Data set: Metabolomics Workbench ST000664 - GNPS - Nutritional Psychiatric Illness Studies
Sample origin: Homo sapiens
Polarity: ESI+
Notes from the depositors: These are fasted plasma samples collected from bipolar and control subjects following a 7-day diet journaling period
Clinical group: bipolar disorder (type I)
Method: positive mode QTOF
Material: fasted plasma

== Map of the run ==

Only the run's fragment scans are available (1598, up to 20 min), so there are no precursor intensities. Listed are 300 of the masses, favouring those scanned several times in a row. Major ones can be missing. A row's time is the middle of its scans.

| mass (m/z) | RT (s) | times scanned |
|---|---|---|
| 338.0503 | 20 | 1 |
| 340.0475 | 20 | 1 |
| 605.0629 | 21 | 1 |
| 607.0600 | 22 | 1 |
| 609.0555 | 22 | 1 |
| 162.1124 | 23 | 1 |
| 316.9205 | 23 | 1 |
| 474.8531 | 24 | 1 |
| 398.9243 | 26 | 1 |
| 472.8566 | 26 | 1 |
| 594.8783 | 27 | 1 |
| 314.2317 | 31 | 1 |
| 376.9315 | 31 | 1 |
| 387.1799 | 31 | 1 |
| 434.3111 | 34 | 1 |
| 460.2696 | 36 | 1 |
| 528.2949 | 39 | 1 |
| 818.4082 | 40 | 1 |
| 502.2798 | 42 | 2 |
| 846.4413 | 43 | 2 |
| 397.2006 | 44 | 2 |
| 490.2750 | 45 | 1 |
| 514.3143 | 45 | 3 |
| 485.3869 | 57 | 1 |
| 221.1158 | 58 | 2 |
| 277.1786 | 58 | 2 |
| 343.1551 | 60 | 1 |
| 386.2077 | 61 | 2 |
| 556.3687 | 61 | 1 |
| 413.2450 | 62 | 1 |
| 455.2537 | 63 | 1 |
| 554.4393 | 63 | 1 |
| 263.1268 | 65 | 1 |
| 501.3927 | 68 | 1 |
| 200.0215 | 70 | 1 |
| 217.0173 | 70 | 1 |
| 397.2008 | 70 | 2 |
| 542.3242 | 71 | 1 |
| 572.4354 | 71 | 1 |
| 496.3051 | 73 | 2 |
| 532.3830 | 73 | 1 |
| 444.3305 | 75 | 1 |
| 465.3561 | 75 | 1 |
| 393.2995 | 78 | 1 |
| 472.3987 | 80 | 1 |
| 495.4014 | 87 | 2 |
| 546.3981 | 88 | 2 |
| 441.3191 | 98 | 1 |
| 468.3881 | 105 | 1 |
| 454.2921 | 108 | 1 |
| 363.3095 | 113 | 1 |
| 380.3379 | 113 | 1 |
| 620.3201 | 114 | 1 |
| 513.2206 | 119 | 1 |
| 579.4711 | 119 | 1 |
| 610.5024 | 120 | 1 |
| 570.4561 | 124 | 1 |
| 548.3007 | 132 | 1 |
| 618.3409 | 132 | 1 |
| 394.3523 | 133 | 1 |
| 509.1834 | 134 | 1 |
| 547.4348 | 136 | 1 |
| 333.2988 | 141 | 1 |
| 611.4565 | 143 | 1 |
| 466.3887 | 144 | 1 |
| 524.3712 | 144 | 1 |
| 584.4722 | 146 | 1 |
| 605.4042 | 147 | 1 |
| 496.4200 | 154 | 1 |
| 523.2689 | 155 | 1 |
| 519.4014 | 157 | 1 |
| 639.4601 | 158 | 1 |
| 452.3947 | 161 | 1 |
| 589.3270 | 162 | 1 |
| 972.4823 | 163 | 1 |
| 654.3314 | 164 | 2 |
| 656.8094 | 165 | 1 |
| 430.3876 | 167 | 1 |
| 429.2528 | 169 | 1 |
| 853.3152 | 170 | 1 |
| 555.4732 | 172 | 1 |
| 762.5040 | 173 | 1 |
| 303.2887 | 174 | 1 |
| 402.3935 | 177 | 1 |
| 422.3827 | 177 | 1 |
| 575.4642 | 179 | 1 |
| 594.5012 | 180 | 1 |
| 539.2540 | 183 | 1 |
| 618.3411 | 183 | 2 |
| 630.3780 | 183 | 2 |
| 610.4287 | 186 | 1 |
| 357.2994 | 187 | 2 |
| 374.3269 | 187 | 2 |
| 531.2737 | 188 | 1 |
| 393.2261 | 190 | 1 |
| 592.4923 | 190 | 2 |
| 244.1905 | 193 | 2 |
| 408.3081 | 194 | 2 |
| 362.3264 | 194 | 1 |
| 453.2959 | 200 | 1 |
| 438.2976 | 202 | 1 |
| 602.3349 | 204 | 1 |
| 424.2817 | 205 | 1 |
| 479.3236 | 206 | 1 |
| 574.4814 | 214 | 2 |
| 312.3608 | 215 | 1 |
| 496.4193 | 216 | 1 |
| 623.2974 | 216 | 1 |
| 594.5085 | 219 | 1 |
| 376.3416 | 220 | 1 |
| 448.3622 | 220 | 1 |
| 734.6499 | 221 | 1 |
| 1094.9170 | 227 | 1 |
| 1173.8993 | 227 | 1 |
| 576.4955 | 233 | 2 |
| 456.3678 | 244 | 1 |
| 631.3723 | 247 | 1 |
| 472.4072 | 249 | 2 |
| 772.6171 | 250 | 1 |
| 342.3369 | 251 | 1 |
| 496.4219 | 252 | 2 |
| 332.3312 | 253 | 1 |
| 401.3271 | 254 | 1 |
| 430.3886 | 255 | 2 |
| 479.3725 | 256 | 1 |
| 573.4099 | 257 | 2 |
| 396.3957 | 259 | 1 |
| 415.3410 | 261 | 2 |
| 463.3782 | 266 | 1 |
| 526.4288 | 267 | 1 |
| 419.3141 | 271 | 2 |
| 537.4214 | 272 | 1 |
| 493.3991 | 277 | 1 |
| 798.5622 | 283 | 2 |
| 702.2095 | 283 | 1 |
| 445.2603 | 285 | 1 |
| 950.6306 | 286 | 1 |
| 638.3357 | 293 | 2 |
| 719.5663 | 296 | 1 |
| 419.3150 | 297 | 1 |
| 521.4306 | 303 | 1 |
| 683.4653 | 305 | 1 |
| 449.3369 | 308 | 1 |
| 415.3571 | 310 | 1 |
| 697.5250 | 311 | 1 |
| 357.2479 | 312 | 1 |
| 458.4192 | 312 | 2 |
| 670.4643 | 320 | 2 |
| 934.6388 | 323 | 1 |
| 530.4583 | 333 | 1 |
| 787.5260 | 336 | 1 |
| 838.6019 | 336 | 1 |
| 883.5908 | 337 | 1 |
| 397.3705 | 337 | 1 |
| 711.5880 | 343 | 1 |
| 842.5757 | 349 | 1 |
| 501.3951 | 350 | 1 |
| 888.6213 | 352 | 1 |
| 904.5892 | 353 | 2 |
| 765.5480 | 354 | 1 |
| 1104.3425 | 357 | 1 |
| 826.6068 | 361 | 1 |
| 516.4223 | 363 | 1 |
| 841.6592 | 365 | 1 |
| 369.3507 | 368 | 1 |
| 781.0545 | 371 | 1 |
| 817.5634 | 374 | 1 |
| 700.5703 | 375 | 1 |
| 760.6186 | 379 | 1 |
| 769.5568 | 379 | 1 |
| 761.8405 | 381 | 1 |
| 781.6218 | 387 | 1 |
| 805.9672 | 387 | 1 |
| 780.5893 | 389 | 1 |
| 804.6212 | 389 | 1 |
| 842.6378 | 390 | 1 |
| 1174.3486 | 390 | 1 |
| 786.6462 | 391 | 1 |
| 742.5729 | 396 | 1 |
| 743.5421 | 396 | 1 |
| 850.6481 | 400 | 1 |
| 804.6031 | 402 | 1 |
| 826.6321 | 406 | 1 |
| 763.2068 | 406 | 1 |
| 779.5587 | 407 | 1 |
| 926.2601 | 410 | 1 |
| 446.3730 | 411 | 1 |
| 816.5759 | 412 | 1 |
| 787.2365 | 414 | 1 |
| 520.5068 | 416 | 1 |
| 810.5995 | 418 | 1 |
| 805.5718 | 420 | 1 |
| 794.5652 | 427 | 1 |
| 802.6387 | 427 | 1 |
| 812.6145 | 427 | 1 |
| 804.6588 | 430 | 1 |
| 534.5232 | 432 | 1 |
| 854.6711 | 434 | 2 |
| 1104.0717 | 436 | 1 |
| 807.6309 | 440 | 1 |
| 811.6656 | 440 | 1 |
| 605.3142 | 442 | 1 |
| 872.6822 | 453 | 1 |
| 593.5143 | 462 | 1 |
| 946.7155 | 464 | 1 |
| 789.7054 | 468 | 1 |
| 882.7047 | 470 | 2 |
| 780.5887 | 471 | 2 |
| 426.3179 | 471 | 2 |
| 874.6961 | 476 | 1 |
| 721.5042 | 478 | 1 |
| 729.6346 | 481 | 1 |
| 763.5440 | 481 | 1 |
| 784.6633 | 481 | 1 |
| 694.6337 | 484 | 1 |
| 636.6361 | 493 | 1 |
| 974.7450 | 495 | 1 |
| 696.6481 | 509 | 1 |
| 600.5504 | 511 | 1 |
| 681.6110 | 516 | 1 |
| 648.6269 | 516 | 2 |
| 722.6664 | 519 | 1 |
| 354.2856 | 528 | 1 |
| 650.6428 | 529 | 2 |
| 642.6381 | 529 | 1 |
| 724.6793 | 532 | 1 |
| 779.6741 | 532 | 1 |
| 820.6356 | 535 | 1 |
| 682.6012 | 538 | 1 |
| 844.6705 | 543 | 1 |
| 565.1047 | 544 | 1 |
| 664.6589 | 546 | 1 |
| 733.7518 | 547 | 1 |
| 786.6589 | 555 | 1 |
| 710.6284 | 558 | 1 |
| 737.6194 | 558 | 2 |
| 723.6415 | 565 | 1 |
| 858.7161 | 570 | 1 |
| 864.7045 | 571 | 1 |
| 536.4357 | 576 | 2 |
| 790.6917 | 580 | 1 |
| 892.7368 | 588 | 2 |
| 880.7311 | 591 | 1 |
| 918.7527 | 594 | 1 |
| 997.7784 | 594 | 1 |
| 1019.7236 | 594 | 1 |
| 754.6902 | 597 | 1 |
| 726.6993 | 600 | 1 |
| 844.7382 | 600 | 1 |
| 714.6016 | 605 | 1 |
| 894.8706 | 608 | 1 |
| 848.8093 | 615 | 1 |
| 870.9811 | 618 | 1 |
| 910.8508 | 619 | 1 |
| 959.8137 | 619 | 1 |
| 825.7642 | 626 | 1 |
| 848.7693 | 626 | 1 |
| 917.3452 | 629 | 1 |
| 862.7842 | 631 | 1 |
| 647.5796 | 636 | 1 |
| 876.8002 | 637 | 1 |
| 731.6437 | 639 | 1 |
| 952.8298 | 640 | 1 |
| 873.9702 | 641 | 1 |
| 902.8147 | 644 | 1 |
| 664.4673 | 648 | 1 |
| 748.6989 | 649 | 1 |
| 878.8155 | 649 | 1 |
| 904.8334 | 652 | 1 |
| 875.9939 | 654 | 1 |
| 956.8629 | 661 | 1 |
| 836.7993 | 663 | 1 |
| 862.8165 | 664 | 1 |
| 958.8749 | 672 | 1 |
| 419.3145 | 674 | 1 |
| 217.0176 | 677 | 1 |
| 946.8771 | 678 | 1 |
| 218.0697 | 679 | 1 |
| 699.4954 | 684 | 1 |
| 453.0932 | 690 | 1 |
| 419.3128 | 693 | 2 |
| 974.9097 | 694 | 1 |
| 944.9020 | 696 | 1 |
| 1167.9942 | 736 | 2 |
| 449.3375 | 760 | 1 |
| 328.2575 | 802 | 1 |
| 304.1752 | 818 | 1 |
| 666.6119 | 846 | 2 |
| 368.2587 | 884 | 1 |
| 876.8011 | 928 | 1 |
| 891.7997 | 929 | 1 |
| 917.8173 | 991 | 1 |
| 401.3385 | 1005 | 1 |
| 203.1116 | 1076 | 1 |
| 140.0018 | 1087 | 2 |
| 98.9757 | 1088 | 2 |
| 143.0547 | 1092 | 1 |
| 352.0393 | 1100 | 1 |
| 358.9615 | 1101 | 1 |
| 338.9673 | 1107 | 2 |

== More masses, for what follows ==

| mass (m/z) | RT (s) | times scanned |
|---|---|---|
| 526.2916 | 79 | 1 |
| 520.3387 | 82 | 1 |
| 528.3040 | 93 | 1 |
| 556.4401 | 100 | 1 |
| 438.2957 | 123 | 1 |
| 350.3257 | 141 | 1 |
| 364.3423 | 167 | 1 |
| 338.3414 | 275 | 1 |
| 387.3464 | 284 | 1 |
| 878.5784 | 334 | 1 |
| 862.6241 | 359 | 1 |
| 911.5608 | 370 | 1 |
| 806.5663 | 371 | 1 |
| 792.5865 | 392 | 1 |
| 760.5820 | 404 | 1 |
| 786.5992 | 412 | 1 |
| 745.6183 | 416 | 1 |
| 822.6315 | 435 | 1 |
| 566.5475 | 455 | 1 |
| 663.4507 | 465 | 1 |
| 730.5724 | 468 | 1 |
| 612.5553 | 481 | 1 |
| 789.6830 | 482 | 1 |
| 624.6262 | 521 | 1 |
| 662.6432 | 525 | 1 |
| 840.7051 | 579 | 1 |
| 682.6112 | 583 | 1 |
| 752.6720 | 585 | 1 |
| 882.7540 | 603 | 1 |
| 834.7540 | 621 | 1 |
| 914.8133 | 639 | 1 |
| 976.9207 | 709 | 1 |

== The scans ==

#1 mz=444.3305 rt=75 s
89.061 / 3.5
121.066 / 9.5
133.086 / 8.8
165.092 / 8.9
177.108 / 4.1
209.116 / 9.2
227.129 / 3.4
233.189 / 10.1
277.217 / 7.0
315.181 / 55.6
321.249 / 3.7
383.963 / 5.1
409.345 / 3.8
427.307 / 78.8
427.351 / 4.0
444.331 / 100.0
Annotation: [M+NH4]+ of C24H42O6, probably CC(C)(C)CC(C)(C)c1ccc(OCCOCCOCCOCCOCCO)cc1. Likely class: Benzene and substituted derivatives.
Peaks: 444.331: C24H46NO6+ precursor; 427.307: C24H43O6+ loss of NH3; 315.181: C16H27O6+ (*c1ccc(OCCOCCOCCOCCOCCO)cc1); 233.189: C16H25O+ (*CCOc1ccc(C(C)(C)CC(C)(C)C)cc1); 227.129: C12H19O4+; 209.116: C12H17O3+; 165.092: C10H13O2+; 121.066: C8H9O+
Structure candidates for C24H42O6 [M+NH4]+, most likely first: CC(C)(C)CC(C)(C)c1ccc(OCCOCCOCCOCCOCCO)cc1, p=73%; CCCCCC(C)(C)c1ccc(OCCOCCOCCOCCOCCO)cc1, p=5%; none of these, p=22%

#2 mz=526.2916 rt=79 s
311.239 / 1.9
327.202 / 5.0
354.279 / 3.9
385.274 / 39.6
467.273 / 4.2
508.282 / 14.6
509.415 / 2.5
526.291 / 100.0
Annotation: LPE 22:6, C27H44NO7P, [M+H]+; lysophosphatidylethanolamine by its class-specific fragments.
Peaks: 526.291: C27H45NO7P+ precursor; 508.282: C27H43NO6P+ loss of H2O; 385.274: C25H37O3+; 311.239: C22H31O+

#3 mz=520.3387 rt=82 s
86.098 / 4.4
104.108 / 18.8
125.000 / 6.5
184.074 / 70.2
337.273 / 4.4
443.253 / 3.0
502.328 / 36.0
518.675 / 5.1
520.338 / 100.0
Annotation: Fragments are those of a lysophosphatidylcholine. Mass fits LPC 18:2, C26H50NO7P, as [M+H]+.
Peaks: 520.338: C26H51NO7P+ precursor; 502.328: C26H49NO6P+ loss of H2O; 337.273: C21H37O3+; 184.074: C5H15NO4P+; 125.000: C2H6O4P+; 104.108: C5H14NO+

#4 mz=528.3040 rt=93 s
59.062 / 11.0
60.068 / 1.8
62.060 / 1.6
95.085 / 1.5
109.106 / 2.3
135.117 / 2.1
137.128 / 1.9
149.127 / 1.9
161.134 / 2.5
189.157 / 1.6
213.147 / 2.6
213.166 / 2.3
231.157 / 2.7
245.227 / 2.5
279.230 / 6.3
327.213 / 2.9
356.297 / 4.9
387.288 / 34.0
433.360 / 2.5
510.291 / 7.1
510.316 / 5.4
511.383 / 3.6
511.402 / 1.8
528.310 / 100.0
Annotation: Likely the lipid LPE 22:5 (C27H46NO7P, [M+H]+). A better scan would help confirm this.
Peaks: 528.310: C27H47NO7P+ precursor; 387.288: C25H39O3+; 356.297: C24H38NO+; 245.227: C18H29+; 161.134: C12H17+; 135.117: C10H15+; 95.085: C7H11+; 62.060: C2H8NO+

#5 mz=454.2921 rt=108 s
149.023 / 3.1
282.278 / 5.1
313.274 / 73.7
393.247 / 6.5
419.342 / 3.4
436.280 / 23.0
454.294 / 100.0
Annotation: LPE 16:0, C21H44NO7P, [M+H]+; lysophosphatidylethanolamine by its class-specific fragments.
Peaks: 454.294: C21H45NO7P+ precursor; 436.280: C21H43NO6P+ loss of H2O; 313.274: C19H37O3+; 282.278: C18H36NO+; 149.023: C8H5O3+

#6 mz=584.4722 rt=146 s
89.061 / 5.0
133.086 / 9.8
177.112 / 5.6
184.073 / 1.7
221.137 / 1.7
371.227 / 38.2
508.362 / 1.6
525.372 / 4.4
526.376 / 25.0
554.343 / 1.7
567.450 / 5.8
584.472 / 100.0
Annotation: Tentatively CCCCCCCCCCCCCCOCCOCCOCCOCCOCCOCCOCCOCCO or a related isomer (C30H62O9, [M+NH4]+). Likely class: Organooxygen compounds.
Peaks: 584.472: C30H66NO9+ precursor; 567.450: C30H63O9+ loss of NH3; 371.227: C16H35O9+; 221.137: C10H21O5+; 177.112: C8H17O4+; 133.086: C6H13O3+; 89.061: C4H9O2+
Structure candidates for C30H62O9 [M+NH4]+, most likely first: CCCCCCCCCCCCCCOCCOCCOCCOCCOCCOCCOCCOCCO, p=39%; CCCCCCCCCCCCC(C)OCCOCCOCCOCCOCCOCCOCCOCCO (in silico), p=5%; none of these, p=56%

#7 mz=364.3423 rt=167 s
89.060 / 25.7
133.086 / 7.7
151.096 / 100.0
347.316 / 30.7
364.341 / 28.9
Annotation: [M+NH4]+ of C20H42O4; probably 2-[2-(2-tetradecoxyethoxy)ethoxy]ethanol, CCCCCCCCCCCCCCOCCOCCOCCO or a near isomer. Likely class: Organooxygen compounds.
Peaks: 364.341: C20H46NO4+ precursor; 347.316: C20H43O4+ loss of NH3; 151.096: C6H15O4+

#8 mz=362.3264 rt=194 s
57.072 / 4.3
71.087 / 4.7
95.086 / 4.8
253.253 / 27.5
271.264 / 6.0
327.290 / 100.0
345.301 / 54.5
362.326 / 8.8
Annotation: Likely the lipid MG 17:0 (C20H40O4, [M+NH4]+).
Peaks: 362.326: C20H44NO4+ precursor; 345.301: C20H41O4+ loss of NH3; 327.290: C20H39O3+ loss of H2O + NH3; 271.264: C17H35O2+ loss of C3H9NO2; 253.253: C17H33O+; 95.086: C7H11+; 71.087: C5H11+

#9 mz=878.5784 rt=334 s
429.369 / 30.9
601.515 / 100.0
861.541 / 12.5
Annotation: [M+NH4]+ of PI 36:3, C45H81O13P (rule-based lipid annotation).

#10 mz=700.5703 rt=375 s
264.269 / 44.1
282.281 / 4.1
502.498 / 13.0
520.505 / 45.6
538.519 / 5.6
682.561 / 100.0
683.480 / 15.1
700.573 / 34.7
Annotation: Level 3: HexCer 18:1;O2/16:0 | C40H77NO8 | [M+H]+.
Peaks: 700.573: C40H78NO8+ precursor; 682.561: C40H76NO7+ loss of H2O; 538.519: C34H68NO3+; 520.505: C38H64+•; 502.498: C34H64NO+; 282.281: C18H36NO+; 264.269: C18H34N+

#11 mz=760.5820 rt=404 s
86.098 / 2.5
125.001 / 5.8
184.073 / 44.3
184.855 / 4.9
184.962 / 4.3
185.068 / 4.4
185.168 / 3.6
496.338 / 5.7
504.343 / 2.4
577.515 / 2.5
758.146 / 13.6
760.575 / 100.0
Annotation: [M+H]+ of PC 34:1, C42H82NO8P (rule-based lipid annotation).
Peaks: 504.343: C26H51NO6P+; 496.338: C24H51NO7P+; 185.068: C8H11NO4+•; 184.073: C5H15NO4P+; 125.001: C2H6O4P+

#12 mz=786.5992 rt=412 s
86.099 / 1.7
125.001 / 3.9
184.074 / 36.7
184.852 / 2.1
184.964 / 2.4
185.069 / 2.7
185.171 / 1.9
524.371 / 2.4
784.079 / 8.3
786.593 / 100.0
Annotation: Level 3: PC 36:2 | C44H84NO8P | [M+H]+.
Peaks: 524.371: C26H55NO7P+; 184.074: C5H15NO4P+; 125.001: C2H6O4P+

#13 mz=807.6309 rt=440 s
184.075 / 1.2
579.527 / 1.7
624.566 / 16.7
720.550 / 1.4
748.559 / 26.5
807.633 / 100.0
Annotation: Lipid SM 40:2;O2 (C45H89N2O6P, [M+Na]+); chains and positions are not fixed.
Peaks: 807.633: C45H89N2NaO6P+ precursor; 748.559: C42H80NNaO6P+ loss of C3H9N

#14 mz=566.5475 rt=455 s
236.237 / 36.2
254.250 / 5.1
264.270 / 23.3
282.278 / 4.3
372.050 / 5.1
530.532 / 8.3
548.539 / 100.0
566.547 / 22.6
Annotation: Tentatively the lipid Cer 36:1;O2 (C36H71NO3, [M+H]+).
Peaks: 566.547: C36H72NO3+ precursor; 548.539: C36H70NO2+ loss of H2O; 530.532: C36H68NO+ loss of 2 H2O; 282.278: C18H36NO+; 264.270: C18H34N+; 254.250: C16H32NO+; 236.237: C16H30N+

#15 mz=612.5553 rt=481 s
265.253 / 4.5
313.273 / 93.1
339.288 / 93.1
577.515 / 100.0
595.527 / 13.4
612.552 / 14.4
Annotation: [M+NH4]+ of DG 16:0_18:1, C37H70O5 (rule-based lipid annotation).
Peaks: 612.552: C37H74NO5+ precursor; 595.527: C37H71O5+ loss of NH3; 339.288: C21H39O3+; 313.273: C19H37O3+; 265.253: C18H33O+

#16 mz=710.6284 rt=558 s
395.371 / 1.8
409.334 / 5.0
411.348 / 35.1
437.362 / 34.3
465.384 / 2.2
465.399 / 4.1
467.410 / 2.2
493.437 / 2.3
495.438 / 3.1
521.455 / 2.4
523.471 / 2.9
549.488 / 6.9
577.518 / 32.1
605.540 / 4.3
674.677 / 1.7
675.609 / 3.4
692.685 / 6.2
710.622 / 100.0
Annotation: Lipid: TG 40:1 (C43H80O6, [M+NH4]+). Sum composition; the individual chains are not resolved.
Peaks: 605.540: C38H71NO4+•; 577.518: C37H69O4+; 549.488: C35H65O4+; 523.471: C33H63O4+; 521.455: C33H61O4+; 467.410: C29H55O4+; 437.362: C27H49O4+; 411.348: C25H47O4+; 409.334: C25H45O4+

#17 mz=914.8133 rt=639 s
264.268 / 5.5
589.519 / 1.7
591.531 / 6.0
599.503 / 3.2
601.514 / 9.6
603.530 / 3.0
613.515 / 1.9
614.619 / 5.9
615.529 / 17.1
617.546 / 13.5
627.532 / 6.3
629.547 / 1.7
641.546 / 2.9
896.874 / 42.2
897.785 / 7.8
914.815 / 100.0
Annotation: Level 3: TG 55:4 | C58H104O6 | [M+NH4]+. Sum composition; the individual chains are not resolved.
Peaks: 914.815: C58H108NO6+ precursor; 627.532: C41H71O4+; 599.503: C39H67O4+; 589.519: C38H69O4+; 264.268: C18H34N+

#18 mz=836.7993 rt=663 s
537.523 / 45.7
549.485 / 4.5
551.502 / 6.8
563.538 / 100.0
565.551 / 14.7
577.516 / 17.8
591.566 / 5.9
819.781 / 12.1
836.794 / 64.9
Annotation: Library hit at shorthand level: TG O-50:1 | C53H102O5 | [M+NH4]+. Only the total of carbons and double bonds is known. Compound class: ether triacylglycerol.
Peaks: 819.781: C53H103O5+ loss of NH3; 563.538: C37H71O3+; 551.502: C35H67O4+; 537.523: C35H69O3+

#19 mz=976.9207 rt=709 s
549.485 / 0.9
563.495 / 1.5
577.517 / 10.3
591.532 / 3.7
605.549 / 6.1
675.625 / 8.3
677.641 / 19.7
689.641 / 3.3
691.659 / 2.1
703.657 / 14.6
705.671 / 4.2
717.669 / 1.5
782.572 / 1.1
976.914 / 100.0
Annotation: Lipid: TG 59:1 (C62H118O6, [M+NH4]+). Only the total of carbons and double bonds is known.
Peaks: 703.657: C46H87O4+; 691.659: C45H87O4+; 689.641: C45H85O4+; 605.549: C39H73O4+; 591.532: C38H71O4+; 577.517: C37H69O4+

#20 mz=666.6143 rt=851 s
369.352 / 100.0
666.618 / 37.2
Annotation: CE 18:2, C45H76O2, [M+NH4]+; cholesteryl ester by its class-specific fragments.
Peaks: 666.618: C45H80NO2+ precursor; 369.352: C27H45+

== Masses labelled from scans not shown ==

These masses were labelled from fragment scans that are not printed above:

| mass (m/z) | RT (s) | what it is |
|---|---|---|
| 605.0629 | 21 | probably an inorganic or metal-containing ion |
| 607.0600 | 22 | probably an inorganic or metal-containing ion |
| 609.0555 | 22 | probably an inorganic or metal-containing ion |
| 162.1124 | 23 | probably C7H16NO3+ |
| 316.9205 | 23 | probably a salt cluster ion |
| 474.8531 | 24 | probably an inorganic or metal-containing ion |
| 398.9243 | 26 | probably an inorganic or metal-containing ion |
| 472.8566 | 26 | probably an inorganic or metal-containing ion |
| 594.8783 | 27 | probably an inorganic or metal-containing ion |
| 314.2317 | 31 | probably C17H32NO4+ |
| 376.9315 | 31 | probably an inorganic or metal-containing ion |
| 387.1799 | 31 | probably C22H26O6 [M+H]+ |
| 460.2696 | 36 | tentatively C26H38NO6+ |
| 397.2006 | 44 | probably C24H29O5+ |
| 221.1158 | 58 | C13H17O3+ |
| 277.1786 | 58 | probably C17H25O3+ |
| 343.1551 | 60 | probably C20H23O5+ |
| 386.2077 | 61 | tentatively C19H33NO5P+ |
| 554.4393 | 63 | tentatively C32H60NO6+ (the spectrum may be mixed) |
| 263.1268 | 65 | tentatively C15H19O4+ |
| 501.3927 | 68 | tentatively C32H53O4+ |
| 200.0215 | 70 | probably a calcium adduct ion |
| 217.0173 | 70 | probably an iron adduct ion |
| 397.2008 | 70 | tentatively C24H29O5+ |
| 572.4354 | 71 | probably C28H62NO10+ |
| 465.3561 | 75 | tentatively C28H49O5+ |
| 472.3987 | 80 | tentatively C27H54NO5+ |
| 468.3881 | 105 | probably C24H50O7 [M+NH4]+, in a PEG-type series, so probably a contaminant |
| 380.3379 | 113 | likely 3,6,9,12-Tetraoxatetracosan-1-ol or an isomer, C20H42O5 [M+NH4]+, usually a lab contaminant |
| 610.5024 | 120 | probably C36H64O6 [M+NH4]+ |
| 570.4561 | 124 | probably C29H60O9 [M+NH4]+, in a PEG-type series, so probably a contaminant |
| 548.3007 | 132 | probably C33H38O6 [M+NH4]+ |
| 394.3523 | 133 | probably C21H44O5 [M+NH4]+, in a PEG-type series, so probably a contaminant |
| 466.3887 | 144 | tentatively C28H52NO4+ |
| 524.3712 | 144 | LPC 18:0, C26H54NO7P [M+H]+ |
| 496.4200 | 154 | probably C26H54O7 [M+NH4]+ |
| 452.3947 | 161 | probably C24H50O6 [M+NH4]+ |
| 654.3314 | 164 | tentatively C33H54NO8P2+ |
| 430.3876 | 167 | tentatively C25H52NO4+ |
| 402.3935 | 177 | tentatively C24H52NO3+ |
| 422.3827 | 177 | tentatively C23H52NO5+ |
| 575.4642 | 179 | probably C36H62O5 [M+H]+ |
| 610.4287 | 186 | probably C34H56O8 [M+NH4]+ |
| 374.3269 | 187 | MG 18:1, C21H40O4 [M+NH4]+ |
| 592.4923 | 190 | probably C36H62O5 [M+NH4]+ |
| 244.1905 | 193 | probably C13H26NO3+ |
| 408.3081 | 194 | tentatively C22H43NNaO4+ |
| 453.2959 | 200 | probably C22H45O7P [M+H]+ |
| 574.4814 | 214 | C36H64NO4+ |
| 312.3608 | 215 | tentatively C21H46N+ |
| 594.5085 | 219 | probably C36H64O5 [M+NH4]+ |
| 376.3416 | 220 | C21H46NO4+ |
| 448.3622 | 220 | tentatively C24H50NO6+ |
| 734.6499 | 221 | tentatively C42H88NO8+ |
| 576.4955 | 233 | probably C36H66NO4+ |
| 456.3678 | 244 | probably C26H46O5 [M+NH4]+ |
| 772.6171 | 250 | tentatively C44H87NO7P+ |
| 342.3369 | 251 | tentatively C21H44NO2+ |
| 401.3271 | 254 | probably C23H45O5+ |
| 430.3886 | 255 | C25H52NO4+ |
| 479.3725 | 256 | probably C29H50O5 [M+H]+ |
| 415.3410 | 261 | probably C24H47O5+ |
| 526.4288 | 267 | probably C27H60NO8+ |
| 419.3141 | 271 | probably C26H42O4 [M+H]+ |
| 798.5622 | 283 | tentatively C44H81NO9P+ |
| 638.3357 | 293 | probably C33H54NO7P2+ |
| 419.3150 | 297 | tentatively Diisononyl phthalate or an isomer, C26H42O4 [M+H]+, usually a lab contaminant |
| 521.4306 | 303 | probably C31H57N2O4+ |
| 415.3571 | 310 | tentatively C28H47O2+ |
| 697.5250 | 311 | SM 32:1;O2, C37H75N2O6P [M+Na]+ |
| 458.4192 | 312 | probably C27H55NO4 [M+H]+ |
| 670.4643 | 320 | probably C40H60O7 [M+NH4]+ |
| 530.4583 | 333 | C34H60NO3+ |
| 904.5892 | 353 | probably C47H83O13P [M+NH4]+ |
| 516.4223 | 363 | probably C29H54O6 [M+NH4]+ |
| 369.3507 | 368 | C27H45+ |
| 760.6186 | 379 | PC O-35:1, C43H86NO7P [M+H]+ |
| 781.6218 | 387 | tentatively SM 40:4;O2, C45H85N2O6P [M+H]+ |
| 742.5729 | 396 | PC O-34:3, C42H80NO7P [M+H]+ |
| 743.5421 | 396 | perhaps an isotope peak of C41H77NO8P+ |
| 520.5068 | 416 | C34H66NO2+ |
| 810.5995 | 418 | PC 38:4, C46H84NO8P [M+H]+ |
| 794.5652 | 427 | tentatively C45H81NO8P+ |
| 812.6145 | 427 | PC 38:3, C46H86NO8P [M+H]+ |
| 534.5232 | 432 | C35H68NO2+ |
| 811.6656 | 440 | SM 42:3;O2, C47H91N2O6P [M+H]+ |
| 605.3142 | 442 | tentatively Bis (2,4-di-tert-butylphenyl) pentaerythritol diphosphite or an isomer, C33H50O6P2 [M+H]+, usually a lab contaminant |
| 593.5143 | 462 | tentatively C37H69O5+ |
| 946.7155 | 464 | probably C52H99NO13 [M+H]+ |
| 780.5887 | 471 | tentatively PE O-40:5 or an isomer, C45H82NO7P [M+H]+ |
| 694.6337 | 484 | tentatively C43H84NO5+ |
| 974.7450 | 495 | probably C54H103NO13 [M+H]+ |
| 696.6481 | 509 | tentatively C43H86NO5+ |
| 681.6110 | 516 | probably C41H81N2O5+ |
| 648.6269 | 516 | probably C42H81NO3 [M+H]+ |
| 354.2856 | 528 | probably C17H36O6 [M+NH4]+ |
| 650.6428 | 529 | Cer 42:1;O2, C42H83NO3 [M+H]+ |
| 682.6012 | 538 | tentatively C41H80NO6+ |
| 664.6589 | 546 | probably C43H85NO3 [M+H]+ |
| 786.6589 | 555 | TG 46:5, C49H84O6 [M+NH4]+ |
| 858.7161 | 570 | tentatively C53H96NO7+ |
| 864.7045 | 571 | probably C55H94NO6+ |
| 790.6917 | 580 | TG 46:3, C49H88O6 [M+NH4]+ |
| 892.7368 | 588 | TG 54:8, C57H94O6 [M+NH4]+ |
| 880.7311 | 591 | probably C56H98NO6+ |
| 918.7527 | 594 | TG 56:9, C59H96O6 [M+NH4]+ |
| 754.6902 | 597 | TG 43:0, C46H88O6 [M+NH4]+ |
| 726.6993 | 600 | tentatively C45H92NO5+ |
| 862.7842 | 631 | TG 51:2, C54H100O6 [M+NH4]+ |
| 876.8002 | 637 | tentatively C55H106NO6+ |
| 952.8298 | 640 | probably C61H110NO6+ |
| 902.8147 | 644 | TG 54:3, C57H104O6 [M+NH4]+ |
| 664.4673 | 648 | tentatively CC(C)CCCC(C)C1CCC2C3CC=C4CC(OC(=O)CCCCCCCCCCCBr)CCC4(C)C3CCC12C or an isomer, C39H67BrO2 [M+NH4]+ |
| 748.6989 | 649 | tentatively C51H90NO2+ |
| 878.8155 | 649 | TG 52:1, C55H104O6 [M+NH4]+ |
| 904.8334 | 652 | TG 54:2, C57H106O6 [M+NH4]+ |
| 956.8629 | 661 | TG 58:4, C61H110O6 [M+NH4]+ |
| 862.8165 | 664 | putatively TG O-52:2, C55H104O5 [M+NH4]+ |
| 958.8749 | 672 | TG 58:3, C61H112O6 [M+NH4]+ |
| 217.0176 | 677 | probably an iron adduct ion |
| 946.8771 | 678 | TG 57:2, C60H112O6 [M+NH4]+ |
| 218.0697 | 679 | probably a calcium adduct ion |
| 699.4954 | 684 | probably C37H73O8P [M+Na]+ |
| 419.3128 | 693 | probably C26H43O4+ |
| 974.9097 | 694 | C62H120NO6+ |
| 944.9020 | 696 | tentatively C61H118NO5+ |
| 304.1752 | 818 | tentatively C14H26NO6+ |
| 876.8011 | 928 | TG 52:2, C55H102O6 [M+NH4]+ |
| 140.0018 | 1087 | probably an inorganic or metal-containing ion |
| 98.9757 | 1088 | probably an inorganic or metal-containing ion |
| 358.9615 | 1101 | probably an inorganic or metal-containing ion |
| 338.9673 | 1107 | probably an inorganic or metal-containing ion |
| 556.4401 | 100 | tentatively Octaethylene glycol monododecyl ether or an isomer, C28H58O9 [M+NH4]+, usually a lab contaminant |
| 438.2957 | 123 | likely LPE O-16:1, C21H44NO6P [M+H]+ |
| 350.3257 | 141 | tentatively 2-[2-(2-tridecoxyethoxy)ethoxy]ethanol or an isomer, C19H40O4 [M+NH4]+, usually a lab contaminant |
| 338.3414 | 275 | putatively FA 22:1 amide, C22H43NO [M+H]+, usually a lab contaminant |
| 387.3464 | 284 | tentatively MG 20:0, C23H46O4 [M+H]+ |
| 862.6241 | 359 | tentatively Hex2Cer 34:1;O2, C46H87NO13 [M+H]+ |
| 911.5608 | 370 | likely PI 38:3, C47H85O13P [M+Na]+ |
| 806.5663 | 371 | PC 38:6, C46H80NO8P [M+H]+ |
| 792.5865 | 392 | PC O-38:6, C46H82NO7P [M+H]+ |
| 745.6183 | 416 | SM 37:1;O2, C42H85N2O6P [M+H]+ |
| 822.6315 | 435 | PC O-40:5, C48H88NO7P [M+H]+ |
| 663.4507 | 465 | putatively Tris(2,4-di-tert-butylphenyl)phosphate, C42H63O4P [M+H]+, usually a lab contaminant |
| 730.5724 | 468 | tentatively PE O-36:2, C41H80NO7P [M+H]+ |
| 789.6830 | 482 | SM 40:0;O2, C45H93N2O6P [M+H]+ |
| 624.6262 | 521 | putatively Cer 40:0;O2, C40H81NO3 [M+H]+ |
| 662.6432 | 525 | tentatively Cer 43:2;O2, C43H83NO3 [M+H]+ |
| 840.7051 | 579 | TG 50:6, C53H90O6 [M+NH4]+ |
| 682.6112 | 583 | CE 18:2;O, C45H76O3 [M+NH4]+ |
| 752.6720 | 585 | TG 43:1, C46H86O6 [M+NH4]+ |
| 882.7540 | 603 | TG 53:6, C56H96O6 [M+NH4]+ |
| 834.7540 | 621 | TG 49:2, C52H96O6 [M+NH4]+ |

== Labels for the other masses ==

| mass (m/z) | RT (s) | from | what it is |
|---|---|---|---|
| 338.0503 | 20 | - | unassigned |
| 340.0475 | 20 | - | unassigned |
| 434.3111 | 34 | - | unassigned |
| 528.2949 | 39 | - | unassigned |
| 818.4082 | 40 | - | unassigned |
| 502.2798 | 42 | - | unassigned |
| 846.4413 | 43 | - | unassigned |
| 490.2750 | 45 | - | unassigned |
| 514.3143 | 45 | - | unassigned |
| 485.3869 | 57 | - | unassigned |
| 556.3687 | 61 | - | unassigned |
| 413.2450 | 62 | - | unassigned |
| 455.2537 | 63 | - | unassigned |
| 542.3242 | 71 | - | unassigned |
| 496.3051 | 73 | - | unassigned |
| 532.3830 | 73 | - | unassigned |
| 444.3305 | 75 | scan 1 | likely CC(C)(C)CC(C)(C)c1ccc(OCCOCCOCCOCCOCCO)cc1, C24H42O6 [M+NH4]+, usually a lab contaminant |
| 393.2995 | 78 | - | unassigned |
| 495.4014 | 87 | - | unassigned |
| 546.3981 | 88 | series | probably a PEG-type polymer or detergent, one of a series 44.026 Da apart in neutral mass |
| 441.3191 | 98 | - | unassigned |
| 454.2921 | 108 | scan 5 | LPE 16:0, C21H44NO7P [M+H]+ |
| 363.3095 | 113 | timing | probably [M+H]+ of the molecule that gives 380.3379 (likely 3,6,9,12-Tetraoxatetracosan-1-ol or an isomer), usually a lab contaminant |
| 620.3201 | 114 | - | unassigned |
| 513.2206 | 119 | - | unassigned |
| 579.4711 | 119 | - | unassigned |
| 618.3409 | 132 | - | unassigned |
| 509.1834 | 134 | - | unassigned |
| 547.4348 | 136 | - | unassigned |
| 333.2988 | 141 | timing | probably [M+H]+ of the molecule that gives 350.3257 (tentatively 2-[2-(2-tridecoxyethoxy)ethoxy]ethanol or an isomer), usually a lab contaminant |
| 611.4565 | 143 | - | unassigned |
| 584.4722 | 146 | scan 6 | tentatively CCCCCCCCCCCCCCOCCOCCOCCOCCOCCOCCOCCOCCO or an isomer, C30H62O9 [M+NH4]+, usually a lab contaminant |
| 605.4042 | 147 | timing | probably [M+K]+ of the molecule that gives 584.4722 (tentatively CCCCCCCCCCCCCCOCCOCCOCCOCCOCCOCCOCCOCCO or an isomer), usually a lab contaminant |
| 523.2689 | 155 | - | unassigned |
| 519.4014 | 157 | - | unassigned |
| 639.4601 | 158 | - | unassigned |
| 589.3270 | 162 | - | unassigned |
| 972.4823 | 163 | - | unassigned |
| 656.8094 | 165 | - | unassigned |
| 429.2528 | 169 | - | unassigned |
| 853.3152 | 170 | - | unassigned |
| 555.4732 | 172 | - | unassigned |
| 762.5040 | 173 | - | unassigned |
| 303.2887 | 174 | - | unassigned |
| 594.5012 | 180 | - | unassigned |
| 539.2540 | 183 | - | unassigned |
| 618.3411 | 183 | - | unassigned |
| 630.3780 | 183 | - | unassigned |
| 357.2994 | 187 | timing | probably [M+H]+ of the molecule that gives 374.3269 (MG 18:1) |
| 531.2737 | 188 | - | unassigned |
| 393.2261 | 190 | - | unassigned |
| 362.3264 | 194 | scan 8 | likely MG 17:0, C20H40O4 [M+NH4]+ |
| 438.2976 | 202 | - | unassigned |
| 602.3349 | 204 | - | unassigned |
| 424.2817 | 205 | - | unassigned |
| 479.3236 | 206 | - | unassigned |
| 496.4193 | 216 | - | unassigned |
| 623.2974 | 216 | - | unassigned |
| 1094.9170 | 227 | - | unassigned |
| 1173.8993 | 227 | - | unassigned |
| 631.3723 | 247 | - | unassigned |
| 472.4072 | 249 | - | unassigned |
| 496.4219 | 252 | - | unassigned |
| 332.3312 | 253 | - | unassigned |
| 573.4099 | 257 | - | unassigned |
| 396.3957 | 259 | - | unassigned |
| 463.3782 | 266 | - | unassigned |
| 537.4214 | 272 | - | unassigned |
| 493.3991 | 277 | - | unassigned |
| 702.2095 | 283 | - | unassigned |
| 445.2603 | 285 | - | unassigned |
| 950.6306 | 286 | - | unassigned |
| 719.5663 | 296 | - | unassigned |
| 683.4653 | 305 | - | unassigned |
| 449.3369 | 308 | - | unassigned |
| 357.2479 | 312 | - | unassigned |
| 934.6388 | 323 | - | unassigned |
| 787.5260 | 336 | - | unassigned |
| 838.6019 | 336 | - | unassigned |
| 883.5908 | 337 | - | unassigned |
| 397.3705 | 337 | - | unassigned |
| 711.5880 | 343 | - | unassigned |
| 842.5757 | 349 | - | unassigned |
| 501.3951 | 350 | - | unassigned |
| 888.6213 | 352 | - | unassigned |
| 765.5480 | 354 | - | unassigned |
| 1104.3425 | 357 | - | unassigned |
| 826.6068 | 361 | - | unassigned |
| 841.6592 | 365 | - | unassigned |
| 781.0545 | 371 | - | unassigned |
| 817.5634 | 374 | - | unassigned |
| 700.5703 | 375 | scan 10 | HexCer 18:1;O2/16:0, C40H77NO8 [M+H]+ |
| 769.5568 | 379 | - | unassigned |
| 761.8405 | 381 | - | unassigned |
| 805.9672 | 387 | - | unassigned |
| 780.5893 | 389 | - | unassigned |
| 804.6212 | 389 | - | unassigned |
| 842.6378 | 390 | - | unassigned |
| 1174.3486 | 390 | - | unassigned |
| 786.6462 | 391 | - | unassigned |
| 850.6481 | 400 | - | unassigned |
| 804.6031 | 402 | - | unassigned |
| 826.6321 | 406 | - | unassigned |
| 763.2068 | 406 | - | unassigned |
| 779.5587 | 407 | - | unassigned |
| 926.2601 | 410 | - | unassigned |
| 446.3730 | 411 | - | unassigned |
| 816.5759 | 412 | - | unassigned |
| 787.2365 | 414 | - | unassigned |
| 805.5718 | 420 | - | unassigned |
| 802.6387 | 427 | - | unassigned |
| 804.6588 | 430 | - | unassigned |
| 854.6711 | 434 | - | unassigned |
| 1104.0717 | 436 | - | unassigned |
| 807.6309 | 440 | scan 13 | SM 40:2;O2, C45H89N2O6P [M+Na]+ |
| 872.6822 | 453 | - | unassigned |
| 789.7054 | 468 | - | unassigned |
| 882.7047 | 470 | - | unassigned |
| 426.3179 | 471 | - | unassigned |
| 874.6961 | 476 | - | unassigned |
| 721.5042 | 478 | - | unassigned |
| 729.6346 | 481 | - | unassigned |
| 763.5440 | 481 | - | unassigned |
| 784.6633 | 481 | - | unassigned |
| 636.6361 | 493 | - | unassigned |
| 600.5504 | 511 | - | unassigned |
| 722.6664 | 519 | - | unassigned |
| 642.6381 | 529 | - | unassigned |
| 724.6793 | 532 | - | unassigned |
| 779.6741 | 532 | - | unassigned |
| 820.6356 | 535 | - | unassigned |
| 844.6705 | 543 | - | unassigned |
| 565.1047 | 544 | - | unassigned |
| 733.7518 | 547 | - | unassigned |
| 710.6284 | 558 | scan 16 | TG 40:1, C43H80O6 [M+NH4]+ |
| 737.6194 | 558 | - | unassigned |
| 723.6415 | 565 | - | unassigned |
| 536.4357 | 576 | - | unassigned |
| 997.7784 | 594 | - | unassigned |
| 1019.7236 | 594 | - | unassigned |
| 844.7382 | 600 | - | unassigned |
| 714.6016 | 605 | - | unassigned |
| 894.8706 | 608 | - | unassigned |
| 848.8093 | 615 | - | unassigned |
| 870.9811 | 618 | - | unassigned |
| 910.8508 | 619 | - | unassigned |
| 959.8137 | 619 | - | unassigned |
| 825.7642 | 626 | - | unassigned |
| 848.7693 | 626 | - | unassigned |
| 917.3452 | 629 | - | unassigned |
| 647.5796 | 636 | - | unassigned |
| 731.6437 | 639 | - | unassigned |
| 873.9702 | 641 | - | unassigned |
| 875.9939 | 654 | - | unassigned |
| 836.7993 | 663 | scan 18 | putatively TG O-50:1, C53H102O5 [M+NH4]+ |
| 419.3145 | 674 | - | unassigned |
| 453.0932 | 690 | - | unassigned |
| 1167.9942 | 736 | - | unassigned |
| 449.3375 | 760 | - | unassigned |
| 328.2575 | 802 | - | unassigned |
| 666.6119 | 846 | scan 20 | CE 18:2, C45H76O2 [M+NH4]+ |
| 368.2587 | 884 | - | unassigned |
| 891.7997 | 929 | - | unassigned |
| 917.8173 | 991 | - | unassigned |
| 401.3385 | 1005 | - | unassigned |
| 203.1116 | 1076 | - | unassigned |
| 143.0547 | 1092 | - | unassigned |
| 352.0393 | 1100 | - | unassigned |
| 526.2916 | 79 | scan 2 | LPE 22:6, C27H44NO7P [M+H]+ |
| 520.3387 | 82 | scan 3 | LPC 18:2, C26H50NO7P [M+H]+ |
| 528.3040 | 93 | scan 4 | likely LPE 22:5, C27H46NO7P [M+H]+ |
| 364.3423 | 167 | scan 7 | likely 2-[2-(2-tetradecoxyethoxy)ethoxy]ethanol or an isomer, C20H42O4 [M+NH4]+, usually a lab contaminant |
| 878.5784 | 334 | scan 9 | PI 36:3, C45H81O13P [M+NH4]+ |
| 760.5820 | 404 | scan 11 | PC 34:1, C42H82NO8P [M+H]+ |
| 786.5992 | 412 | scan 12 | PC 36:2, C44H84NO8P [M+H]+ |
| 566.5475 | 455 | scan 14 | tentatively Cer 36:1;O2, C36H71NO3 [M+H]+ |
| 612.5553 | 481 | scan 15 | DG 16:0_18:1, C37H70O5 [M+NH4]+ |
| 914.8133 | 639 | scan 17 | TG 55:4, C58H104O6 [M+NH4]+ |
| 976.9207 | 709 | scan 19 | TG 59:1, C62H118O6 [M+NH4]+ |

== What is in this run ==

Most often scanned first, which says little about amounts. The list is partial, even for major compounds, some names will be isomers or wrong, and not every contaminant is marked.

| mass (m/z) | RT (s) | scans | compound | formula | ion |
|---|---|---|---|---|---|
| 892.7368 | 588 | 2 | TG 54:8 | C57H94O6 | [M+NH4]+ |
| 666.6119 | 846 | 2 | CE 18:2 | C45H76O2 | [M+NH4]+ |
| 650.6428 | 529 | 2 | Cer 42:1;O2 | C42H83NO3 | [M+H]+ |
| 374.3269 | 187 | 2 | MG 18:1 | C21H40O4 | [M+NH4]+ |
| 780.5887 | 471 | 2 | tentatively PE O-40:5 or an isomer | C45H82NO7P | [M+H]+ |
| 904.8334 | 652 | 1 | TG 54:2 | C57H106O6 | [M+NH4]+ |
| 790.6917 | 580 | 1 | TG 46:3 | C49H88O6 | [M+NH4]+ |
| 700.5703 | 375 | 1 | HexCer 18:1;O2/16:0 | C40H77NO8 | [M+H]+ |
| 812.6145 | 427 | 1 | PC 38:3 | C46H86NO8P | [M+H]+ |
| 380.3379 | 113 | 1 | likely 3,6,9,12-Tetraoxatetracosan-1-ol or an isomer, usually a lab contaminant | C20H42O5 | [M+NH4]+ |
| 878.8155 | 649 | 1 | TG 52:1 | C55H104O6 | [M+NH4]+ |
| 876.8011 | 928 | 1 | TG 52:2 | C55H102O6 | [M+NH4]+ |
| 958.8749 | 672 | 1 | TG 58:3 | C61H112O6 | [M+NH4]+ |
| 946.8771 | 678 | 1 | TG 57:2 | C60H112O6 | [M+NH4]+ |
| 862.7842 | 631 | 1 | TG 51:2 | C54H100O6 | [M+NH4]+ |
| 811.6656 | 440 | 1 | SM 42:3;O2 | C47H91N2O6P | [M+H]+ |
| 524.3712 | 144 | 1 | LPC 18:0 | C26H54NO7P | [M+H]+ |
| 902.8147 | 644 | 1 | TG 54:3 | C57H104O6 | [M+NH4]+ |
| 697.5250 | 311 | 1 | SM 32:1;O2 | C37H75N2O6P | [M+Na]+ |
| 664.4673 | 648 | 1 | tentatively CC(C)CCCC(C)C1CCC2C3CC=C4CC(OC(=O)CCCCCCCCCCCBr)CCC4(C)C3CCC12C or an isomer | C39H67BrO2 | [M+NH4]+ |
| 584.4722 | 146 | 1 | tentatively CCCCCCCCCCCCCCOCCOCCOCCOCCOCCOCCOCCOCCO or an isomer, usually a lab contaminant | C30H62O9 | [M+NH4]+ |
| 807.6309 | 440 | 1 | SM 40:2;O2 | C45H89N2O6P | [M+Na]+ |
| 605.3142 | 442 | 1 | tentatively Bis (2,4-di-tert-butylphenyl) pentaerythritol diphosphite or an isomer, usually a lab contaminant | C33H50O6P2 | [M+H]+ |
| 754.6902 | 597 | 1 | TG 43:0 | C46H88O6 | [M+NH4]+ |
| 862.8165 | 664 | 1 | putatively TG O-52:2 | C55H104O5 | [M+NH4]+ |
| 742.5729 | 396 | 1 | PC O-34:3 | C42H80NO7P | [M+H]+ |
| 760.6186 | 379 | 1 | PC O-35:1 | C43H86NO7P | [M+H]+ |
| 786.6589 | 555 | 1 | TG 46:5 | C49H84O6 | [M+NH4]+ |
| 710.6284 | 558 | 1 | TG 40:1 | C43H80O6 | [M+NH4]+ |
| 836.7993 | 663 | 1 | putatively TG O-50:1 | C53H102O5 | [M+NH4]+ |
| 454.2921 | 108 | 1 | LPE 16:0 | C21H44NO7P | [M+H]+ |
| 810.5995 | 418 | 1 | PC 38:4 | C46H84NO8P | [M+H]+ |
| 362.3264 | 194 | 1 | likely MG 17:0 | C20H40O4 | [M+NH4]+ |
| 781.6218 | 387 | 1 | tentatively SM 40:4;O2 | C45H85N2O6P | [M+H]+ |
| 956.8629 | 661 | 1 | TG 58:4 | C61H110O6 | [M+NH4]+ |
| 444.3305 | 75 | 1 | likely CC(C)(C)CC(C)(C)c1ccc(OCCOCCOCCOCCOCCO)cc1, usually a lab contaminant | C24H42O6 | [M+NH4]+ |
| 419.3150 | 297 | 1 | tentatively Diisononyl phthalate or an isomer, usually a lab contaminant | C26H42O4 | [M+H]+ |
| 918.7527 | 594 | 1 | TG 56:9 | C59H96O6 | [M+NH4]+ |
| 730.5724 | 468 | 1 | tentatively PE O-36:2 | C41H80NO7P | [M+H]+ |
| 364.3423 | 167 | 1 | likely 2-[2-(2-tetradecoxyethoxy)ethoxy]ethanol or an isomer, usually a lab contaminant | C20H42O4 | [M+NH4]+ |
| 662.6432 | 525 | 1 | tentatively Cer 43:2;O2 | C43H83NO3 | [M+H]+ |
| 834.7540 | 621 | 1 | TG 49:2 | C52H96O6 | [M+NH4]+ |
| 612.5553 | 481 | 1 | DG 16:0_18:1 | C37H70O5 | [M+NH4]+ |
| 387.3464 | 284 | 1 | tentatively MG 20:0 | C23H46O4 | [M+H]+ |
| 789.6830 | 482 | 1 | SM 40:0;O2 | C45H93N2O6P | [M+H]+ |
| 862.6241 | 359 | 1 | tentatively Hex2Cer 34:1;O2 | C46H87NO13 | [M+H]+ |
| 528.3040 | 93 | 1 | likely LPE 22:5 | C27H46NO7P | [M+H]+ |
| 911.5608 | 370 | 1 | likely PI 38:3 | C47H85O13P | [M+Na]+ |
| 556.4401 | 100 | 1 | tentatively Octaethylene glycol monododecyl ether or an isomer, usually a lab contaminant | C28H58O9 | [M+NH4]+ |
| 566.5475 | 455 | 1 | tentatively Cer 36:1;O2 | C36H71NO3 | [M+H]+ |
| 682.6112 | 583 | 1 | CE 18:2;O | C45H76O3 | [M+NH4]+ |
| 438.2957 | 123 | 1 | likely LPE O-16:1 | C21H44NO6P | [M+H]+ |
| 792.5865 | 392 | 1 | PC O-38:6 | C46H82NO7P | [M+H]+ |
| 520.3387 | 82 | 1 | LPC 18:2 | C26H50NO7P | [M+H]+ |
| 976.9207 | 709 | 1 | TG 59:1 | C62H118O6 | [M+NH4]+ |
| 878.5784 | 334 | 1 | PI 36:3 | C45H81O13P | [M+NH4]+ |
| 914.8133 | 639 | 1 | TG 55:4 | C58H104O6 | [M+NH4]+ |
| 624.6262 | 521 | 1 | putatively Cer 40:0;O2 | C40H81NO3 | [M+H]+ |
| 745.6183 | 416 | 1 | SM 37:1;O2 | C42H85N2O6P | [M+H]+ |
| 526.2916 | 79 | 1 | LPE 22:6 | C27H44NO7P | [M+H]+ |
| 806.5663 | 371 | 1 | PC 38:6 | C46H80NO8P | [M+H]+ |
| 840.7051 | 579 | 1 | TG 50:6 | C53H90O6 | [M+NH4]+ |
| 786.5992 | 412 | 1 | PC 36:2 | C44H84NO8P | [M+H]+ |
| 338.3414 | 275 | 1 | putatively FA 22:1 amide, usually a lab contaminant | C22H43NO | [M+H]+ |
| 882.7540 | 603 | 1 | TG 53:6 | C56H96O6 | [M+NH4]+ |
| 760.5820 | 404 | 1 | PC 34:1 | C42H82NO8P | [M+H]+ |
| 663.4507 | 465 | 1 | putatively Tris(2,4-di-tert-butylphenyl)phosphate, usually a lab contaminant | C42H63O4P | [M+H]+ |
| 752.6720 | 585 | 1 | TG 43:1 | C46H86O6 | [M+NH4]+ |
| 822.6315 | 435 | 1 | PC O-40:5 | C48H88NO7P | [M+H]+ |
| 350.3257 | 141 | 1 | tentatively 2-[2-(2-tridecoxyethoxy)ethoxy]ethanol or an isomer, usually a lab contaminant | C19H40O4 | [M+NH4]+ |